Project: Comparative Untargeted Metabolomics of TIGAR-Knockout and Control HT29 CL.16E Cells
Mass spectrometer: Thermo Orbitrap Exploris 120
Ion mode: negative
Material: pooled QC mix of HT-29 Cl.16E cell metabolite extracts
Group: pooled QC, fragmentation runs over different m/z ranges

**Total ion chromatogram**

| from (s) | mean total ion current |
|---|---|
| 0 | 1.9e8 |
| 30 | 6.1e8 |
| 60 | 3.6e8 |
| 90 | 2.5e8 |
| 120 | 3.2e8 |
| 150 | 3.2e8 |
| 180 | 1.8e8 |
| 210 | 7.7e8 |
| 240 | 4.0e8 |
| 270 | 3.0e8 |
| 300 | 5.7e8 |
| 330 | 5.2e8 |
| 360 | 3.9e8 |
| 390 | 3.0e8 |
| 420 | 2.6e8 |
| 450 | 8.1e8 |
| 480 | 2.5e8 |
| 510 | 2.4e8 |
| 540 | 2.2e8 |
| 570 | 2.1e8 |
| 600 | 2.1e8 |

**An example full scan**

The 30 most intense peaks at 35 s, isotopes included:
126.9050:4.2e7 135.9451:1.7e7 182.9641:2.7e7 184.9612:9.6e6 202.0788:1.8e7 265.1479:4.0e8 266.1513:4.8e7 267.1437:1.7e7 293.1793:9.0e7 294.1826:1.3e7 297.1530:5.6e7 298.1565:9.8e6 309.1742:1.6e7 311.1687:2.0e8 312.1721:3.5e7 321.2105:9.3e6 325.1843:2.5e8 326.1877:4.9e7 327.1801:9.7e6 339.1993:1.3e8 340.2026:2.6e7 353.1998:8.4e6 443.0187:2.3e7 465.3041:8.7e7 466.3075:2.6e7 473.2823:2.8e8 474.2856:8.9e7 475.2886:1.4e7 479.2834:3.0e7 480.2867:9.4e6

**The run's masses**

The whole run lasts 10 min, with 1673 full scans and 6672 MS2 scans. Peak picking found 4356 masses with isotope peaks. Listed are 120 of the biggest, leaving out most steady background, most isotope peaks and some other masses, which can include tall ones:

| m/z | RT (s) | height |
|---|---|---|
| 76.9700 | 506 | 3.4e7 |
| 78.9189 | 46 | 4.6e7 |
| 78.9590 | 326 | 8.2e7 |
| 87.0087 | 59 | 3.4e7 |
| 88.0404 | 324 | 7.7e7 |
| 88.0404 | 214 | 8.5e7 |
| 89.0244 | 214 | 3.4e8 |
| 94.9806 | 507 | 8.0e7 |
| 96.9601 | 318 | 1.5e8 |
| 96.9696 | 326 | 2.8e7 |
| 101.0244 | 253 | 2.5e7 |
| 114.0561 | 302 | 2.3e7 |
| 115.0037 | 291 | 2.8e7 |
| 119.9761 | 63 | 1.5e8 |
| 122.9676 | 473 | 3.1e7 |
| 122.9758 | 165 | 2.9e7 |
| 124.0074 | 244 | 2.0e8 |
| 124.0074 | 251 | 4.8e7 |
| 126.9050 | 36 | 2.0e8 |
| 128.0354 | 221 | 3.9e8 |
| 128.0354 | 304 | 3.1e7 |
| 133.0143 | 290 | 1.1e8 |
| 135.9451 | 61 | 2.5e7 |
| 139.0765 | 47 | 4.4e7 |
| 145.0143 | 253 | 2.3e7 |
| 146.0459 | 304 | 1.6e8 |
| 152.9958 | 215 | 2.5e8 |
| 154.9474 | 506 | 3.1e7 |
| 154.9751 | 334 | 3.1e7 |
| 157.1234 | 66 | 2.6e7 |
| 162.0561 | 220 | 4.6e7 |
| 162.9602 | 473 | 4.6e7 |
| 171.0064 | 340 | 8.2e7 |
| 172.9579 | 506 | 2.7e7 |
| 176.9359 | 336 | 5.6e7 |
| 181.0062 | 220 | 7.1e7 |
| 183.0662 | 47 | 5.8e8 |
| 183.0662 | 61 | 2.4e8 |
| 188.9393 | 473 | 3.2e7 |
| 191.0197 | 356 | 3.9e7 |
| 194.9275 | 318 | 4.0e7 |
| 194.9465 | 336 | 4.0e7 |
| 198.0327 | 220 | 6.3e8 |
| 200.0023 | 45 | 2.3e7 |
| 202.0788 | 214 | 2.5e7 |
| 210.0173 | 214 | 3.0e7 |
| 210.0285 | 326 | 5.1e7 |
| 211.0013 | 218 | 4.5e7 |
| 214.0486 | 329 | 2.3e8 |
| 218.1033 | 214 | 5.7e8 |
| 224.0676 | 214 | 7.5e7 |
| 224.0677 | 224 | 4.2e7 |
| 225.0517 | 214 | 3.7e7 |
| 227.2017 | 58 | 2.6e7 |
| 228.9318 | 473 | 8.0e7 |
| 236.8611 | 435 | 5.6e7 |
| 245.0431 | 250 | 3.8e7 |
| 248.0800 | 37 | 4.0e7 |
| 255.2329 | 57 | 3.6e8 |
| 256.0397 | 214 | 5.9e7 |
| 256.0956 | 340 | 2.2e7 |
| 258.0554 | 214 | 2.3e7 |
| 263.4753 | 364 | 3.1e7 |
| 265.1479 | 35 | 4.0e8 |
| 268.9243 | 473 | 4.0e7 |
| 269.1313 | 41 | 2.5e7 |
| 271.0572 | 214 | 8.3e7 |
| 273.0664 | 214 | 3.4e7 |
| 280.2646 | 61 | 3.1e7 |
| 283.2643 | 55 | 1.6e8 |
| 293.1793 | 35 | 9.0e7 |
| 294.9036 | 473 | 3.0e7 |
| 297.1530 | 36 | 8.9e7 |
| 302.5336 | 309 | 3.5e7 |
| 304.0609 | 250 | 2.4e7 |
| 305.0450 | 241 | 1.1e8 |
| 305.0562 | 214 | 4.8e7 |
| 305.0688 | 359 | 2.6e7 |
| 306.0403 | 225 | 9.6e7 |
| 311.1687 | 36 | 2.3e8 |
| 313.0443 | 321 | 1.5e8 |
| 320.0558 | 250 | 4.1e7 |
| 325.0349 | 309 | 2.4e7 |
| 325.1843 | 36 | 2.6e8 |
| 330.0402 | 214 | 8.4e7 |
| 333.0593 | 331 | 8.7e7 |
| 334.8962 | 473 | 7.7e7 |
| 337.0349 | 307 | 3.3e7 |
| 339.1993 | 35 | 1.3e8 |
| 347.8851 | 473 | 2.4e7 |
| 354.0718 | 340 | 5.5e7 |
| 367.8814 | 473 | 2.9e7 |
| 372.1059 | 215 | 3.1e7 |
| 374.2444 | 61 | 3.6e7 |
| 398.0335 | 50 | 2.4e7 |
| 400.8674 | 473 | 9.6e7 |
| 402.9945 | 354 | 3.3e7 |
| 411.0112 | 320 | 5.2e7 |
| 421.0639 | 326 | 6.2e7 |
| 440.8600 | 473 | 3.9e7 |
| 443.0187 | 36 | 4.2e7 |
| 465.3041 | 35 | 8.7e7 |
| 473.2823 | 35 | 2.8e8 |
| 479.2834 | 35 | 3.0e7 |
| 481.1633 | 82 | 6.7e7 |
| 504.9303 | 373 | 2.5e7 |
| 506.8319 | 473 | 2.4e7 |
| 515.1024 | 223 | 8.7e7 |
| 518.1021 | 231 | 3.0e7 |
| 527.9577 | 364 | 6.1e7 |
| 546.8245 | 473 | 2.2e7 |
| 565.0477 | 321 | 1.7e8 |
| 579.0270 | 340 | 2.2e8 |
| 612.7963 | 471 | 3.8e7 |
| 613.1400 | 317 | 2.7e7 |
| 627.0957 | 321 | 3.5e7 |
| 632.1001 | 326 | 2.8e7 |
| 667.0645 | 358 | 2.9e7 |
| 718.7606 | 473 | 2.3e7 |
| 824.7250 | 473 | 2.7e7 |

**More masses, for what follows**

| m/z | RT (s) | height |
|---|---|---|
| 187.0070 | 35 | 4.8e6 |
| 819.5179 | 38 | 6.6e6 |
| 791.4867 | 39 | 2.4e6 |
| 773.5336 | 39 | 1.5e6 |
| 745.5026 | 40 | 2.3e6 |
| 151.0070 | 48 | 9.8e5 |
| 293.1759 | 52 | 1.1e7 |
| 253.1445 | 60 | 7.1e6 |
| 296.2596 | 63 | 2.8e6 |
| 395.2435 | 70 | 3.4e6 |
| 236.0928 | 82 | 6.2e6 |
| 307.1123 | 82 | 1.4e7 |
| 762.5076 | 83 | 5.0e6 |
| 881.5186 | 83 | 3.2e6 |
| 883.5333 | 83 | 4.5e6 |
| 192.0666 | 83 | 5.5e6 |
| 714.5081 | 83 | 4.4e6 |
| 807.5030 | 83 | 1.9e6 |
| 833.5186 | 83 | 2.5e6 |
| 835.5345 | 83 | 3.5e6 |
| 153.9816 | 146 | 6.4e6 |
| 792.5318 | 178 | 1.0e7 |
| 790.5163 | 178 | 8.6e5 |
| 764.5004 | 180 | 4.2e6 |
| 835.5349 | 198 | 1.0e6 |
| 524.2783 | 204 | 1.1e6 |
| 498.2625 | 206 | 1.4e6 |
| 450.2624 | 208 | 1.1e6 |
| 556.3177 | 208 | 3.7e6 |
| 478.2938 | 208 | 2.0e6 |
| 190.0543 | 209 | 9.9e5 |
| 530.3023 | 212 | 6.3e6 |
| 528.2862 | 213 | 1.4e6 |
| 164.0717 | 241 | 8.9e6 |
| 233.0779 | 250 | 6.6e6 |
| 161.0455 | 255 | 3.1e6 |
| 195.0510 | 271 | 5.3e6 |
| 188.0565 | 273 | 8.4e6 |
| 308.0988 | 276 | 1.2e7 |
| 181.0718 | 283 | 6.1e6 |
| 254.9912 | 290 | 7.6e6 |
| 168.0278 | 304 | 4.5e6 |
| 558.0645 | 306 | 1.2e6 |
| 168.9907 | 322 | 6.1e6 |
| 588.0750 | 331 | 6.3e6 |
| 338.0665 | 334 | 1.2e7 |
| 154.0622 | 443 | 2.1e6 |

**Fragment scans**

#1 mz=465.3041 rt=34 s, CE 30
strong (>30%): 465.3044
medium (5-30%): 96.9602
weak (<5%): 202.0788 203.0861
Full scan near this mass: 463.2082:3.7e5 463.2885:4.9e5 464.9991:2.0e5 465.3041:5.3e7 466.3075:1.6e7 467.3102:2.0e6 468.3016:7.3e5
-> [M-H]- of C27H46O4S; probably cholesterol sulfate, CC(C)CCCC(C)C1CCC2C3CC=C4CC(OS(=O)(=O)O)CCC4(C)C3CCC12C or a near isomer. Confidence 0.82. Likely class: Steroids and steroid derivatives.
Annotated peaks: 465.3044 = C27H45O4S- (precursor); 96.9602 = HO4S-
Chance of each structure for C27H46O4S [M-H]-: cholesterol sulfate, CC(C)CCCC(C)C1CCC2C3CC=C4CC(OS(=O)(=O)O)CCC4(C)C3CCC12C: 0.43; CC(CCC(C)(C)C)C1CCC2C3CC=C4CC(OS(=O)(=O)O)CCC4(C)C3CCC12C: 0.11; CC(C)CCCC(C)C1CC2C3CC=C4CC(OS(=O)(=O)O)CCC4(C)C3CCC2(C)C1: 0.07; CC(C)CCCC(C)C1CCC2C3CC=C4CCCC(OS(=O)(=O)O)C4(C)C3CCC12C: 0.07; CCCCCCCCC1CCC2C3CC=C4CC(OS(=O)(=O)O)CCC4(C)C3CCC12C: 0.04; other: 0.28

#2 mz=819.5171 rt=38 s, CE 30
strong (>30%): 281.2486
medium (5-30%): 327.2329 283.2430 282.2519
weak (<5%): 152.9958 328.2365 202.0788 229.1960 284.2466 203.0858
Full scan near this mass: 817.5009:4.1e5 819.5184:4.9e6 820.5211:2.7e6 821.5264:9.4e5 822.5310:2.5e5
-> Lipid: PG 18:1_22:6 (C46H77O10P, [M-H]-).
Annotated peaks: 327.2329 = C22H31O2-; 283.2430 = C21H31-; 281.2486 = C18H33O2-; 152.9958 = C3H6O5P-

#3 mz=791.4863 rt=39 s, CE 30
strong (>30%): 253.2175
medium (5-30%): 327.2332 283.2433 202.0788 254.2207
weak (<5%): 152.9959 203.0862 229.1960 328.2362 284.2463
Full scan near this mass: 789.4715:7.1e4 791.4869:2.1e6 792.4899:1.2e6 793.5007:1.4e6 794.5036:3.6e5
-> Fragments are those of a phosphatidylglycerol (or its isomer BMP). Mass fits PG 16:1_22:6, C44H73O10P, as [M-H]-.
Annotated peaks: 327.2332 = C22H31O2-; 283.2433 = C21H31-; 253.2175 = C16H29O2-; 152.9959 = C3H6O5P-

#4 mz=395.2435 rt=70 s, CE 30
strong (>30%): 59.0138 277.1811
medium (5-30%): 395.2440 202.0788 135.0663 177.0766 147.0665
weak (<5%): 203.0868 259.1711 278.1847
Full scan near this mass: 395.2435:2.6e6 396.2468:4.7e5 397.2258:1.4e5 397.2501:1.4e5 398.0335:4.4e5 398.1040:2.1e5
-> Likely CC(C)(C)c1cc(CCC(=O)OCC(CO)(CO)CO)cc(C(C)(C)C)c1O (C22H36O6, [M-H]-). Confidence 0.73.
Annotated peaks: 395.2440 = C22H35O6- (precursor); 277.1811 = C17H25O3- (piece *OC(=O)CCc1cc(C(C)(C)C)c(O)c(C(C)(C)C)c1); 177.0766 = C7H13O5- (piece *CC(=O)OCC(CO)(CO)CO); 147.0665 = C6H11O4-; 135.0663 = C5H11O4- (piece *OCC(CO)(CO)CO); 59.0138 = C2H3O2- acetate or sugar cross-ring ion
Chance of each structure for C22H36O6 [M-H]-: CC(C)(C)c1cc(CCC(=O)OCC(CO)(CO)CO)cc(C(C)(C)C)c1O: 0.73; CCCCc1cc(CCC(=O)OCC(CO)(CO)CO)cc(CCCC)c1O: 0.03; other: 0.24

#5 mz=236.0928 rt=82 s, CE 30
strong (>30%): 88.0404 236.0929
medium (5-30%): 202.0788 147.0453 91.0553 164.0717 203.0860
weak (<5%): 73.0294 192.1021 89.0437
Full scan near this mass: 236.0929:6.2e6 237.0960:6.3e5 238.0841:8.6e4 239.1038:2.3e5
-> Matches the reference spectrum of N-lactoyl-phenylalanine. Formula C12H15NO4, ion [M-H]-, structure CC(O)C(=O)NC(Cc1ccccc1)C(=O)O. Class: Organic acids and derivatives / Carboxylic acids and derivatives.
Annotated peaks: 236.0929 = C12H14NO4- (precursor); 192.1021 = C11H14NO2- (loss of CO2); 164.0717 = C9H10NO2- (piece *NC(Cc1ccccc1)C(=O)O); 147.0453 = C9H7O2- (piece *C(Cc1ccccc1)C(=O)O); 91.0553 = C7H7- (piece *Cc1ccccc1); 88.0404 = C3H6NO2- (loss of C9H8O2); 73.0294 = C3H5O2- (loss of C9H9NO2)

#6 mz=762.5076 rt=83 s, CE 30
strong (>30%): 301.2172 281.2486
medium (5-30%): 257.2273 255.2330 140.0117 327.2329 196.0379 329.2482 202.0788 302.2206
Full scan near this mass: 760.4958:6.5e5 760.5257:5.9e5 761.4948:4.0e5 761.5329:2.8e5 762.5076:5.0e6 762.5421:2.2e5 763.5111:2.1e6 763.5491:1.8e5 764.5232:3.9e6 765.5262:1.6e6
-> The fragments point to phosphatidylethanolamine: PE 18:1_20:5, C43H74NO8P, [M-H]-. Double-bond positions are not determined.
Annotated peaks: 329.2482 = C22H33O2-; 327.2329 = C22H31O2-; 301.2172 = C20H29O2-; 281.2486 = C18H33O2-; 257.2273 = C19H29-; 255.2330 = C16H31O2-; 196.0379 = C5H11NO5P-; 140.0117 = C2H7NO4P-

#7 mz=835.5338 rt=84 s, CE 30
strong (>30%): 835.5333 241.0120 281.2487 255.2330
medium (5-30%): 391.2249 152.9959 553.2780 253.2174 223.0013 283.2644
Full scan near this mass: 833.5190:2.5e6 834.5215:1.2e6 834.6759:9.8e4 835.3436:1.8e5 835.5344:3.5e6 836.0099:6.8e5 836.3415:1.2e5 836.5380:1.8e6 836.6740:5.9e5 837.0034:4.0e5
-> Lipid: PI 16:0_18:1 (C43H81O13P, [M-H]-).
Annotated peaks: 835.5333 = C43H80O13P- (precursor); 553.2780 = C25H46O11P-; 391.2249 = C19H36O6P-; 283.2644 = C18H35O2-; 281.2487 = C18H33O2-; 255.2330 = C16H31O2-; 253.2174 = C16H29O2-; 241.0120 = C6H10O8P-; 223.0013 = C6H8O7P-; 152.9959 = C3H6O5P-

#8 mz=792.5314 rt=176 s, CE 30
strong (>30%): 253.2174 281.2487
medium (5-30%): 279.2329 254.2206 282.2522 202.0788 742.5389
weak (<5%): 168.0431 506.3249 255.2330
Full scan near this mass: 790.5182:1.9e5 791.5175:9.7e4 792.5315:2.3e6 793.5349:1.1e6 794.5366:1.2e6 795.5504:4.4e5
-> Likely the lipid PC 34:2 (C42H80NO8P, [M+Cl]-). Confidence 0.73.
Annotated peaks: 281.2487 = C18H33O2-; 279.2329 = C18H31O2-; 253.2174 = C16H29O2-

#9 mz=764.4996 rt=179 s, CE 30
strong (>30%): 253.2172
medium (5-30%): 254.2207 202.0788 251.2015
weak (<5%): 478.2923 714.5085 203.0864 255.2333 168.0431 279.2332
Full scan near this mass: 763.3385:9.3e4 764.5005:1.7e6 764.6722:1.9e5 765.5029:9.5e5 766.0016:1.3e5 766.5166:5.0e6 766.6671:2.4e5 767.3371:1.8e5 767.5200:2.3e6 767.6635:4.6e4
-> Tentatively the lipid PC 32:2 (C40H76NO8P, [M+Cl]-). Confidence 0.57.
Annotated peaks: 253.2172 = C16H29O2-; 251.2015 = C16H27O2-

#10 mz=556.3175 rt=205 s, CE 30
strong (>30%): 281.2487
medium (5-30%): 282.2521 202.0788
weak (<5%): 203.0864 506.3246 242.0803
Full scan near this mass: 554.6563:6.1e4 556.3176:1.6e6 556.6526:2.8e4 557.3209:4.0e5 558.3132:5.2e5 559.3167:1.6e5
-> [M+Cl]- of LPC 18:1, C26H52NO7P. Confidence 0.93.
Annotated peaks: 281.2487 = C18H33O2-

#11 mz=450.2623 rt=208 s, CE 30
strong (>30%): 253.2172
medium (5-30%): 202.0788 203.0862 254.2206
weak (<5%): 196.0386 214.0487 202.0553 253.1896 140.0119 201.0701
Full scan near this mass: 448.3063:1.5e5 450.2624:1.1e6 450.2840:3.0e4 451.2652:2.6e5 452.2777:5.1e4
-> LPE 16:1, C21H42NO7P, [M-H]-; lysophosphatidylethanolamine by its class-specific fragments.
Annotated peaks: 253.2172 = C16H29O2- (loss of C5H12NO5P)

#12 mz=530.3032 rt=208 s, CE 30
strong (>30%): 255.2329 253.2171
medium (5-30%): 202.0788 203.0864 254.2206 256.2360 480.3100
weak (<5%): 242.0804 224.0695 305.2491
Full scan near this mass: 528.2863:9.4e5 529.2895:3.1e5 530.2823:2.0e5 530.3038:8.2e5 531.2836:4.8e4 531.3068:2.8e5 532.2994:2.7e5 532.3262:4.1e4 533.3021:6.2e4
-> Likely the lipid LPC 16:0 (C24H50NO7P, [M+Cl]-). Confidence 0.72.
Annotated peaks: 255.2329 = C16H31O2-; 253.2171 = C16H29O2-

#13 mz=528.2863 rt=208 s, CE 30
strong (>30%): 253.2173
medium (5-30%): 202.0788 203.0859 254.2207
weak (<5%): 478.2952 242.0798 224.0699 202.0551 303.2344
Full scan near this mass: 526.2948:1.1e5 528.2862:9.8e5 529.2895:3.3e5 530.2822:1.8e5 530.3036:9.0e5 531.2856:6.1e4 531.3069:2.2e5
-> Tentatively the lipid LPC 16:1 (C24H48NO7P, [M+Cl]-). Confidence 0.61.
Annotated peaks: 253.2173 = C16H29O2-

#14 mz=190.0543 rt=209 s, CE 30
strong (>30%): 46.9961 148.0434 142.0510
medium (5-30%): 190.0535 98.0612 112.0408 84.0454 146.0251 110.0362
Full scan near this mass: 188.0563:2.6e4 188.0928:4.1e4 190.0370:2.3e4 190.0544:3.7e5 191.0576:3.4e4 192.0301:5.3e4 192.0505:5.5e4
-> Neutral formula C7H13NO3S ([M-H]-); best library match N-acetyl-dl-methionine, SMILES CSCCC(N=C(C)O)C(=O)O. (Organic acids and derivatives > Carboxylic acids and derivatives).
Annotated peaks: 190.0535 = C7H12NO3S- (precursor); 148.0434 = C5H10NO2S- (loss of C2H2O); 142.0510 = C6H8NO3- (loss of CH4S); 112.0408 = C5H6NO2- (loss of C2H6OS); 98.0612 = C5H8NO- (loss of C2H4O2S); 84.0454 = C4H6NO- (loss of C3H6O2S); 46.9961 = CH3S- (loss of C6H9NO3)

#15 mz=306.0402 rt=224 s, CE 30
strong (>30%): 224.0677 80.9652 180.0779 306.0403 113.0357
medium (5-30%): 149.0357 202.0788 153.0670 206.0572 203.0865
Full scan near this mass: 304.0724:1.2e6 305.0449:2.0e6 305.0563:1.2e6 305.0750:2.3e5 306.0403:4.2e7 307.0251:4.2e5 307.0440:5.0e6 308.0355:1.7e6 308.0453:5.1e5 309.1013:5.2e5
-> Tentatively N#CCCC(=O)NC(CS(=O)(=O)O)C(=O)NCC(=O)O or a related isomer (C9H13N3O7S, [M-H]-). Confidence 0.51. Likely class: Carboxylic acids and derivatives.
Annotated peaks: 306.0403 = C9H12N3O7S- (precursor); 224.0677 = C9H10N3O4- (loss of H2O3S); 206.0572 = C9H8N3O3-; 180.0779 = C8H10N3O2- (loss of CH2O5S); 153.0670 = C7H9N2O2- (loss of C2H3NO5S); 149.0357 = C7H5N2O2- (loss of C2H7NO5S); 113.0357 = C4H5N2O2- (loss of C5H7NO5S); 80.9652 = HO3S-

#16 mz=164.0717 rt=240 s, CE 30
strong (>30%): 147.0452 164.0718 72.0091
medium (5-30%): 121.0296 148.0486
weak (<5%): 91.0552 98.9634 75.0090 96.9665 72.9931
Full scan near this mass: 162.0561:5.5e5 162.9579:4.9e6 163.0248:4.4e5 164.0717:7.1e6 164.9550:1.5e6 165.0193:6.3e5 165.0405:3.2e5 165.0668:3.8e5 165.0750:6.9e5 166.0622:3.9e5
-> Level 2: Phenylalanine | C9H11NO2 | [M-H]- | NC(Cc1ccccc1)C(=O)O. (Organic acids and derivatives / Carboxylic acids and derivatives).
Annotated peaks: 164.0718 = C9H10NO2- (precursor); 147.0452 = C9H7O2- (loss of NH3); 121.0296 = C7H5O2- (loss of C2H5N); 91.0552 = C7H7- (piece *Cc1ccccc1); 72.0091 = C2H2NO2- (loss of C7H8)

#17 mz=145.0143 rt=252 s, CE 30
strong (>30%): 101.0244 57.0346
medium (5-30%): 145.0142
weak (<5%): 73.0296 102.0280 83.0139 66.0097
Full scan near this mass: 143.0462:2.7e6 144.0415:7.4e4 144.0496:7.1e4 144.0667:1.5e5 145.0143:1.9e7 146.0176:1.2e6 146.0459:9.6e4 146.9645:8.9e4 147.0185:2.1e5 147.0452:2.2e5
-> Likely Alpha-ketoglutaric acid, O=C(O)CCC(=O)C(=O)O (C5H6O5, [M-H]-). Confidence 0.72.
Annotated peaks: 145.0142 = C5H5O5- (precursor); 101.0244 = C4H5O3- (loss of CO2); 73.0296 = C3H5O2- (loss of C2O3); 57.0346 = C3H5O- (loss of C2O4)
Chance of each structure for C5H6O5 [M-H]-: Alpha-ketoglutaric acid, O=C(O)CCC(=O)C(=O)O: 0.72; other: 0.28

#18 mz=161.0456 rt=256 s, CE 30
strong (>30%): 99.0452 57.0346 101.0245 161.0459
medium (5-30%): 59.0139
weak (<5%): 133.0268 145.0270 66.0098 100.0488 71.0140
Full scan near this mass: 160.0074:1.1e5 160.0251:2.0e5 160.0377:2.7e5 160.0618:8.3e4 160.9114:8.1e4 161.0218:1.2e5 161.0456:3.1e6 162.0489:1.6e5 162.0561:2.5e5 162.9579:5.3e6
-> [M-H]-, C6H10O5, CC(O)(CC(=O)O)CC(=O)O, Meglutol [level 2] Stereochemistry is not determined. Belongs to Lipids and lipid-like molecules / Fatty Acyls.
Annotated peaks: 161.0459 = C6H9O5- (precursor); 101.0245 = C4H5O3- (piece *C(C)(O)CC(=O)O); 99.0452 = C5H7O2- (loss of CH2O3); 59.0139 = C2H3O2- acetate or sugar cross-ring ion; 57.0346 = C3H5O- (loss of C3H4O4)

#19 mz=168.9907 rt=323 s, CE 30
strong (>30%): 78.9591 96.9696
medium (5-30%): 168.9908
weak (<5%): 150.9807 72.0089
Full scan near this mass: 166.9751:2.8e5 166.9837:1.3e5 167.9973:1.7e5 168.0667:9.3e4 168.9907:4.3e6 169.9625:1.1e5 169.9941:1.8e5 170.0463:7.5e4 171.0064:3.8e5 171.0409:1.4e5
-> Likely Glyceraldehyde 3-phosphate, O=CC(O)COP(=O)(O)O (C3H7O6P, [M-H]-). Confidence 0.74.
Annotated peaks: 168.9908 = C3H6O6P- (precursor); 96.9696 = H2O4P- dihydrogen phosphate; 78.9591 = O3P- metaphosphate
Chance of each structure for C3H7O6P [M-H]-: Glyceraldehyde 3-phosphate, O=CC(O)COP(=O)(O)O: 0.74; other: 0.26

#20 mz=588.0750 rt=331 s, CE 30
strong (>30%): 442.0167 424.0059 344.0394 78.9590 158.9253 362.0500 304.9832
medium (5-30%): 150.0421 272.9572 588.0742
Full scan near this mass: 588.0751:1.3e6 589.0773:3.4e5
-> C16H25N5O15P2, seen as [M-H]-. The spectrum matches GDP-L-fucose, C1(O)C(COP(=O)(O)OP(=O)(O)OC2OC(C)C(O)C(O)C2O)OC(n2cnc3c(=O)[nH]c(N)nc32)C1O (MSI level 2). Stereochemistry is not determined. Compound class: Nucleosides, nucleotides, and analogues / Purine nucleotides.
Annotated peaks: 588.0742 = C16H24N5O15P2- (precursor); 442.0167 = C10H14N5O11P2- (loss of C6H10O4); 304.9832 = C6H11O10P2-; 272.9572 = C5H7O9P2-; 150.0421 = C5H4N5O-; 78.9590 = O3P-

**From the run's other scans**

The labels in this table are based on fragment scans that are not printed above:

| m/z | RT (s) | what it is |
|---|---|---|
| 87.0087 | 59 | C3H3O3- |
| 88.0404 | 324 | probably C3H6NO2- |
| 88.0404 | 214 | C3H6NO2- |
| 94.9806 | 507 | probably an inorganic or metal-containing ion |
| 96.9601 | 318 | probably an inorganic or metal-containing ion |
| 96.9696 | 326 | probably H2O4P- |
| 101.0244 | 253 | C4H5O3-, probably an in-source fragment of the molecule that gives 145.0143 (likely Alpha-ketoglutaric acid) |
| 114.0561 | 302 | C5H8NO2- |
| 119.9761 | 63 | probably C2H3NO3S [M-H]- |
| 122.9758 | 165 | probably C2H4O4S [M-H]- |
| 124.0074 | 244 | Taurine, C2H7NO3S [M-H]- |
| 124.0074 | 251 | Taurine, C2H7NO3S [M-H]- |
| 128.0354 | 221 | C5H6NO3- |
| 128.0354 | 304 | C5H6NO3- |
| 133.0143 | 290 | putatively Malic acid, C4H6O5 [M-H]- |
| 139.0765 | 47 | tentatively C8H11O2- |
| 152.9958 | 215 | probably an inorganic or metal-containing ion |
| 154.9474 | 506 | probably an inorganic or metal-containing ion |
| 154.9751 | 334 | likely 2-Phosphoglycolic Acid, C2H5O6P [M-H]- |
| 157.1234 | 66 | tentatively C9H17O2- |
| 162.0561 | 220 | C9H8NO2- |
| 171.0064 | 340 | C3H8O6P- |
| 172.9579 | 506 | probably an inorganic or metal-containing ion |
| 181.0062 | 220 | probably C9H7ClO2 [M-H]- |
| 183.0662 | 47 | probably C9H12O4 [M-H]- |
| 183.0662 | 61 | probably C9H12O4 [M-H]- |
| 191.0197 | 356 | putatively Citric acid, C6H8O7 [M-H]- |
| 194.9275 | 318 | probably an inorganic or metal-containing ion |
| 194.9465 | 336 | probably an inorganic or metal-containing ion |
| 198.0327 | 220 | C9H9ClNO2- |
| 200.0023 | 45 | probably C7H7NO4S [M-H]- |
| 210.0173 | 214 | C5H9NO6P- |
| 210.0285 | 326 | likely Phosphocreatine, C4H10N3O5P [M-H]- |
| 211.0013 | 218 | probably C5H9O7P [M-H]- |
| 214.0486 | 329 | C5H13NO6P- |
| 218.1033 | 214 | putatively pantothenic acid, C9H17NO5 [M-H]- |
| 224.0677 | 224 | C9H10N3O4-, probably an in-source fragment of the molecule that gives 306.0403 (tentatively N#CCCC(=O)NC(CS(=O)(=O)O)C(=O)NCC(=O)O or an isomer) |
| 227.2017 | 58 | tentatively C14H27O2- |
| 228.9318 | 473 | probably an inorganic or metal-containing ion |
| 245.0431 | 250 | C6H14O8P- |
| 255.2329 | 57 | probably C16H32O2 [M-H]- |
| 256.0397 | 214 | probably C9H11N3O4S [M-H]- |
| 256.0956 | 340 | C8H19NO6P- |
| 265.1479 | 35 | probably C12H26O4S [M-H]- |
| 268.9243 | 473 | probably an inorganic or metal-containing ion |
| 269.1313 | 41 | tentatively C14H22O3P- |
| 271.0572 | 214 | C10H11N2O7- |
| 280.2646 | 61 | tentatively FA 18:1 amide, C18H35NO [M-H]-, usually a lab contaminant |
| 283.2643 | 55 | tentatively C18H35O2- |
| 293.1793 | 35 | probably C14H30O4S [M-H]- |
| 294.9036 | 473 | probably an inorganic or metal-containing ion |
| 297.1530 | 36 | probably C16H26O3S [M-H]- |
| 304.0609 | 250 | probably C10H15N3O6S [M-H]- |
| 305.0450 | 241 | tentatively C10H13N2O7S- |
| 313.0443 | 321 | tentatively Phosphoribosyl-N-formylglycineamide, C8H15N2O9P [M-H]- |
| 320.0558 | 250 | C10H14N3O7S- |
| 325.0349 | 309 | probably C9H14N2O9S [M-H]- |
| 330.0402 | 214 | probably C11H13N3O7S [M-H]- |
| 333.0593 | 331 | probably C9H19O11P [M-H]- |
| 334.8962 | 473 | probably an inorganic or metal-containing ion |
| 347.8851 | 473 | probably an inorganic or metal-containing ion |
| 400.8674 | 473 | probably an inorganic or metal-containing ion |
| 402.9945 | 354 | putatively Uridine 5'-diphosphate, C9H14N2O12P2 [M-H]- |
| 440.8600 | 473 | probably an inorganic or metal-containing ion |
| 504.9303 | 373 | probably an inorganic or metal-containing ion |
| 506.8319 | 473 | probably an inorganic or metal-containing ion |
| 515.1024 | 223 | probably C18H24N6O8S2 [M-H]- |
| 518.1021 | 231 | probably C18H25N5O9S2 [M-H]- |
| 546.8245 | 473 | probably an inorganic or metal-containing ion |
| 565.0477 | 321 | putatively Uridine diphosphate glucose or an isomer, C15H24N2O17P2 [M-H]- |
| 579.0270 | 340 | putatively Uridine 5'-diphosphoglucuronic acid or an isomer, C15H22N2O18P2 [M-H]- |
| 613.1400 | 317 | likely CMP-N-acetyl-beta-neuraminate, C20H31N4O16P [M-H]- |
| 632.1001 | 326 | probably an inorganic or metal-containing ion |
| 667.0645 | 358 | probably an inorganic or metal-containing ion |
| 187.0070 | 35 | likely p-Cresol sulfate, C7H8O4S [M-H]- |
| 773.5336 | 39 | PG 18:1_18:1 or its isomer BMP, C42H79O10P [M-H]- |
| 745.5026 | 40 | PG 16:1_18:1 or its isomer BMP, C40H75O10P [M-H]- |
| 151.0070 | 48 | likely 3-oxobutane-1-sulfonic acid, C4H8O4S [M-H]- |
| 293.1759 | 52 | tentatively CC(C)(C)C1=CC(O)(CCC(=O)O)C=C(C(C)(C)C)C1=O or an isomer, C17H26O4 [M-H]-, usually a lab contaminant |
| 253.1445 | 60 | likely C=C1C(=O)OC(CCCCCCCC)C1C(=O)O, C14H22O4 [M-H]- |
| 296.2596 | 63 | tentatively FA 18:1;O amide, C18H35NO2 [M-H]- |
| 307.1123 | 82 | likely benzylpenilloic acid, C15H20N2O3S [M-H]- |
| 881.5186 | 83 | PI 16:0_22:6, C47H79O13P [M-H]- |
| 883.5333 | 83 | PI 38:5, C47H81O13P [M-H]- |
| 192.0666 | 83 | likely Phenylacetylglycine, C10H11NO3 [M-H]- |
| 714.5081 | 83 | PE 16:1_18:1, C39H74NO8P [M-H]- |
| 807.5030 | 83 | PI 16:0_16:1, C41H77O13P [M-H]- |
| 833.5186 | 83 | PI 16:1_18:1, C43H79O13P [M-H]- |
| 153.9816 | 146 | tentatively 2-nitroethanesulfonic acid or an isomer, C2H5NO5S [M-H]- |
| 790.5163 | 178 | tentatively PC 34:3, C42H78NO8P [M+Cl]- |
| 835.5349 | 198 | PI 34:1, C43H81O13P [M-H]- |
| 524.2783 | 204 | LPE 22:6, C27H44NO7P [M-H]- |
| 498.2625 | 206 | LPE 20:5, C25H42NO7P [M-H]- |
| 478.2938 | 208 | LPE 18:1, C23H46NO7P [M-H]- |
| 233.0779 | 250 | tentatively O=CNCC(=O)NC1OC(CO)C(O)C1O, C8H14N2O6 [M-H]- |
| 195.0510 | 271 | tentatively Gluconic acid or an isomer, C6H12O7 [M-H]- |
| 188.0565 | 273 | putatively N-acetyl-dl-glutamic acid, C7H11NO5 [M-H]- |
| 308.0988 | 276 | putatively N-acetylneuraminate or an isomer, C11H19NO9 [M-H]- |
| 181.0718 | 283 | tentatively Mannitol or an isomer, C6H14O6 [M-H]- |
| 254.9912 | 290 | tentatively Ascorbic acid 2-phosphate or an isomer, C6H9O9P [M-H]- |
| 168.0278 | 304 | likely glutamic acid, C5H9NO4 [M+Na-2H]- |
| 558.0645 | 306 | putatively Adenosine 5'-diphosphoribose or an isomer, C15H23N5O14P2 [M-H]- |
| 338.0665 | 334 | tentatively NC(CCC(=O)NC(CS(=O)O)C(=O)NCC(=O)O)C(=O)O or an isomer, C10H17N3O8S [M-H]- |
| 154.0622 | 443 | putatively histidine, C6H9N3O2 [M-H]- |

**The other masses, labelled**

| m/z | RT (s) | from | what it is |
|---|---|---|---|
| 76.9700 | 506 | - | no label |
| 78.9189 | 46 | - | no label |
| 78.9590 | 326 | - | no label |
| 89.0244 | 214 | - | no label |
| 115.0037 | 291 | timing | probably [M-H-H2O]- of the molecule that gives 133.0143 (putatively Malic acid) |
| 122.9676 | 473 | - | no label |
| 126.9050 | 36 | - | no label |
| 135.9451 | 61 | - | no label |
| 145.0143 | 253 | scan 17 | likely Alpha-ketoglutaric acid, C5H6O5 [M-H]- |
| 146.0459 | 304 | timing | probably [M-H]- of the molecule that gives 168.0278 (likely glutamic acid) |
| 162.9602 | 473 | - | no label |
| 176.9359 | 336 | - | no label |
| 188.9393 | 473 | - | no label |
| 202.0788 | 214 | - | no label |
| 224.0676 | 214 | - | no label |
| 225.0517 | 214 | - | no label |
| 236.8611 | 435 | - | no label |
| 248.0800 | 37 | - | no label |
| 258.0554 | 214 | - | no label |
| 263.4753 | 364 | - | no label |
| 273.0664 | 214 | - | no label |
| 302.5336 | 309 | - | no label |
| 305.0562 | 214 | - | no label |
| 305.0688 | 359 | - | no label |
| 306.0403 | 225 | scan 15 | tentatively N#CCCC(=O)NC(CS(=O)(=O)O)C(=O)NCC(=O)O or an isomer, C9H13N3O7S [M-H]- |
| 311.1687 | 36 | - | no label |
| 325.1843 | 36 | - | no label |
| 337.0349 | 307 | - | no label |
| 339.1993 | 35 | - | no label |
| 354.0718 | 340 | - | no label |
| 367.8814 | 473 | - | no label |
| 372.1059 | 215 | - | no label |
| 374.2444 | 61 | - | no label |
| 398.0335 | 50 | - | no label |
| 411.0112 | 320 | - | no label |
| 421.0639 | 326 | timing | probably [2M-H]- of the molecule that gives 210.0285 (likely Phosphocreatine) |
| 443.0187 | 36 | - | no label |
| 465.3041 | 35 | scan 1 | likely cholesterol sulfate or an isomer, C27H46O4S [M-H]- |
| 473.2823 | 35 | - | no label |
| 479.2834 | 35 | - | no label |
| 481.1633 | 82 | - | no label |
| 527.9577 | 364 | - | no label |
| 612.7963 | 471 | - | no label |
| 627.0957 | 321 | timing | probably [2M-H]- of the molecule that gives 313.0443 (tentatively Phosphoribosyl-N-formylglycineamide) |
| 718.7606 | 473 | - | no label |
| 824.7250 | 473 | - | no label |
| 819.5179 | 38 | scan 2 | PG 18:1_22:6 or its isomer BMP, C46H77O10P [M-H]- |
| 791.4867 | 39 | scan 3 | PG 16:1_22:6 or its isomer BMP, C44H73O10P [M-H]- |
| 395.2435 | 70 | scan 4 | likely CC(C)(C)c1cc(CCC(=O)OCC(CO)(CO)CO)cc(C(C)(C)C)c1O, C22H36O6 [M-H]-, usually a lab contaminant |
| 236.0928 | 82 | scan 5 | putatively N-lactoyl-phenylalanine, C12H15NO4 [M-H]- |
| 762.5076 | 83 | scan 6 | PE 18:1_20:5, C43H74NO8P [M-H]- |
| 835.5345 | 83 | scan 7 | PI 16:0_18:1, C43H81O13P [M-H]- |
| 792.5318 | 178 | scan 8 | likely PC 34:2, C42H80NO8P [M+Cl]- |
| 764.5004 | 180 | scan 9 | tentatively PC 32:2, C40H76NO8P [M+Cl]- |
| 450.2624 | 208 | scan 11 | LPE 16:1, C21H42NO7P [M-H]- |
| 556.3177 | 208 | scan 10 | LPC 18:1, C26H52NO7P [M+Cl]- |
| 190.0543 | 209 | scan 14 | putatively N-acetyl-dl-methionine, C7H13NO3S [M-H]- |
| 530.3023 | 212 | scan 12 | likely LPC 16:0, C24H50NO7P [M+Cl]- |
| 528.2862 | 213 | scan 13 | tentatively LPC 16:1, C24H48NO7P [M+Cl]- |
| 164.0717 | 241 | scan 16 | putatively Phenylalanine, C9H11NO2 [M-H]- |
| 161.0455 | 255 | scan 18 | putatively Meglutol, C6H10O5 [M-H]- |
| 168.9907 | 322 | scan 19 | likely Glyceraldehyde 3-phosphate, C3H7O6P [M-H]- |
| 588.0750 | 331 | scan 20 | putatively GDP-L-fucose or an isomer, C16H25N5O15P2 [M-H]- |

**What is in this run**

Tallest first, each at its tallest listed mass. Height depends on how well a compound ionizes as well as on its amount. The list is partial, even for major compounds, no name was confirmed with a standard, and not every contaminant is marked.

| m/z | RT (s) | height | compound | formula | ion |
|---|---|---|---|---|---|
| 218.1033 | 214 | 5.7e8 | putatively pantothenic acid | C9H17NO5 | [M-H]- |
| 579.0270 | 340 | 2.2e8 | putatively Uridine 5'-diphosphoglucuronic acid or an isomer | C15H22N2O18P2 | [M-H]- |
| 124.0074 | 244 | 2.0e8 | Taurine | C2H7NO3S | [M-H]- |
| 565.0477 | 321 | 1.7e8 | putatively Uridine diphosphate glucose or an isomer | C15H24N2O17P2 | [M-H]- |
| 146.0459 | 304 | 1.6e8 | likely glutamic acid | C5H9NO4 | probably [M-H]- |
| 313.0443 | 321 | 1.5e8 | tentatively Phosphoribosyl-N-formylglycineamide | C8H15N2O9P | [M-H]- |
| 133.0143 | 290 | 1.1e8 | putatively Malic acid | C4H6O5 | [M-H]- |
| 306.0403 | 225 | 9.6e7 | tentatively N#CCCC(=O)NC(CS(=O)(=O)O)C(=O)NCC(=O)O or an isomer | C9H13N3O7S | [M-H]- |
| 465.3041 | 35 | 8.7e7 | likely cholesterol sulfate or an isomer | C27H46O4S | [M-H]- |
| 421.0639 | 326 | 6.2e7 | likely Phosphocreatine | C4H10N3O5P | probably [2M-H]- |
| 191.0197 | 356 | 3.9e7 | putatively Citric acid | C6H8O7 | [M-H]- |
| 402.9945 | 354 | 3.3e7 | putatively Uridine 5'-diphosphate | C9H14N2O12P2 | [M-H]- |
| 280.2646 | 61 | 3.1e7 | tentatively FA 18:1 amide, usually a lab contaminant | C18H35NO | [M-H]- |
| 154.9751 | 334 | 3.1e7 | likely 2-Phosphoglycolic Acid | C2H5O6P | [M-H]- |
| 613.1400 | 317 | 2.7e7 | likely CMP-N-acetyl-beta-neuraminate | C20H31N4O16P | [M-H]- |
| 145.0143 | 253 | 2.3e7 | likely Alpha-ketoglutaric acid | C5H6O5 | [M-H]- |
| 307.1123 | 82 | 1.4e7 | likely benzylpenilloic acid | C15H20N2O3S | [M-H]- |
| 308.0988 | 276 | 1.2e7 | putatively N-acetylneuraminate or an isomer | C11H19NO9 | [M-H]- |
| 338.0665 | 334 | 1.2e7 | tentatively NC(CCC(=O)NC(CS(=O)O)C(=O)NCC(=O)O)C(=O)O or an isomer | C10H17N3O8S | [M-H]- |
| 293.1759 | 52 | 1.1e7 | tentatively CC(C)(C)C1=CC(O)(CCC(=O)O)C=C(C(C)(C)C)C1=O or an isomer, usually a lab contaminant | C17H26O4 | [M-H]- |
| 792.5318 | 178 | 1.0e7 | likely PC 34:2 | C42H80NO8P | [M+Cl]- |
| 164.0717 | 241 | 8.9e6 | putatively Phenylalanine | C9H11NO2 | [M-H]- |
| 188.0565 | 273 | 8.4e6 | putatively N-acetyl-dl-glutamic acid | C7H11NO5 | [M-H]- |
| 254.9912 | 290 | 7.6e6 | tentatively Ascorbic acid 2-phosphate or an isomer | C6H9O9P | [M-H]- |
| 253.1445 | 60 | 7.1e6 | likely C=C1C(=O)OC(CCCCCCCC)C1C(=O)O | C14H22O4 | [M-H]- |
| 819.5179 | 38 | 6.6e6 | PG 18:1_22:6 or its isomer BMP | C46H77O10P | [M-H]- |
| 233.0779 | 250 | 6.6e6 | tentatively O=CNCC(=O)NC1OC(CO)C(O)C1O | C8H14N2O6 | [M-H]- |
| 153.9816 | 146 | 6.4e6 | tentatively 2-nitroethanesulfonic acid or an isomer | C2H5NO5S | [M-H]- |
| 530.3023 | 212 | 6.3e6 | likely LPC 16:0 | C24H50NO7P | [M+Cl]- |
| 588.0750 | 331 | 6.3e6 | putatively GDP-L-fucose or an isomer | C16H25N5O15P2 | [M-H]- |
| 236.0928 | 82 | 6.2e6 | putatively N-lactoyl-phenylalanine | C12H15NO4 | [M-H]- |
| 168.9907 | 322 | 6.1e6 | likely Glyceraldehyde 3-phosphate | C3H7O6P | [M-H]- |
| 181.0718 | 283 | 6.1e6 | tentatively Mannitol or an isomer | C6H14O6 | [M-H]- |
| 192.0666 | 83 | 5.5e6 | likely Phenylacetylglycine | C10H11NO3 | [M-H]- |
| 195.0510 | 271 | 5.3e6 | tentatively Gluconic acid or an isomer | C6H12O7 | [M-H]- |
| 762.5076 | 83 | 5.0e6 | PE 18:1_20:5 | C43H74NO8P | [M-H]- |
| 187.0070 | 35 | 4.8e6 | likely p-Cresol sulfate | C7H8O4S | [M-H]- |
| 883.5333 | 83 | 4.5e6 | PI 38:5 | C47H81O13P | [M-H]- |
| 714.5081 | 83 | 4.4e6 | PE 16:1_18:1 | C39H74NO8P | [M-H]- |
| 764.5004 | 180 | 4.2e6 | tentatively PC 32:2 | C40H76NO8P | [M+Cl]- |
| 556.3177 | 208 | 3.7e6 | LPC 18:1 | C26H52NO7P | [M+Cl]- |
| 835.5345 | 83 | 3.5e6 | PI 16:0_18:1 | C43H81O13P | [M-H]- |
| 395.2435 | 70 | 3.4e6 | likely CC(C)(C)c1cc(CCC(=O)OCC(CO)(CO)CO)cc(C(C)(C)C)c1O, usually a lab contaminant | C22H36O6 | [M-H]- |
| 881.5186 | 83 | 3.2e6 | PI 16:0_22:6 | C47H79O13P | [M-H]- |
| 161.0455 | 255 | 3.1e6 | putatively Meglutol | C6H10O5 | [M-H]- |
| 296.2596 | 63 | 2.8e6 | tentatively FA 18:1;O amide | C18H35NO2 | [M-H]- |
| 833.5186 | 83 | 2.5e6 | PI 16:1_18:1 | C43H79O13P | [M-H]- |
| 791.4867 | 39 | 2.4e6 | PG 16:1_22:6 or its isomer BMP | C44H73O10P | [M-H]- |
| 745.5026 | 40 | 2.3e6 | PG 16:1_18:1 or its isomer BMP | C40H75O10P | [M-H]- |
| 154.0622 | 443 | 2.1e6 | putatively histidine | C6H9N3O2 | [M-H]- |
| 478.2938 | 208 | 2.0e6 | LPE 18:1 | C23H46NO7P | [M-H]- |
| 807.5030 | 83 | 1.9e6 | PI 16:0_16:1 | C41H77O13P | [M-H]- |
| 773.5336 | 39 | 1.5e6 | PG 18:1_18:1 or its isomer BMP | C42H79O10P | [M-H]- |
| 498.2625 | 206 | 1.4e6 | LPE 20:5 | C25H42NO7P | [M-H]- |
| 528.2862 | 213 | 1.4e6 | tentatively LPC 16:1 | C24H48NO7P | [M+Cl]- |
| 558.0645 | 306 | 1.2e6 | putatively Adenosine 5'-diphosphoribose or an isomer | C15H23N5O14P2 | [M-H]- |
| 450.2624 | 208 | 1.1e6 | LPE 16:1 | C21H42NO7P | [M-H]- |
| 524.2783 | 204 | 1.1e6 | LPE 22:6 | C27H44NO7P | [M-H]- |
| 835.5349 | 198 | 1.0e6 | PI 34:1 | C43H81O13P | [M-H]- |
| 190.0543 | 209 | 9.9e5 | putatively N-acetyl-dl-methionine | C7H13NO3S | [M-H]- |
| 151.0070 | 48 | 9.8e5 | likely 3-oxobutane-1-sulfonic acid | C4H8O4S | [M-H]- |
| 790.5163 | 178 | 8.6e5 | tentatively PC 34:3 | C42H78NO8P | [M+Cl]- |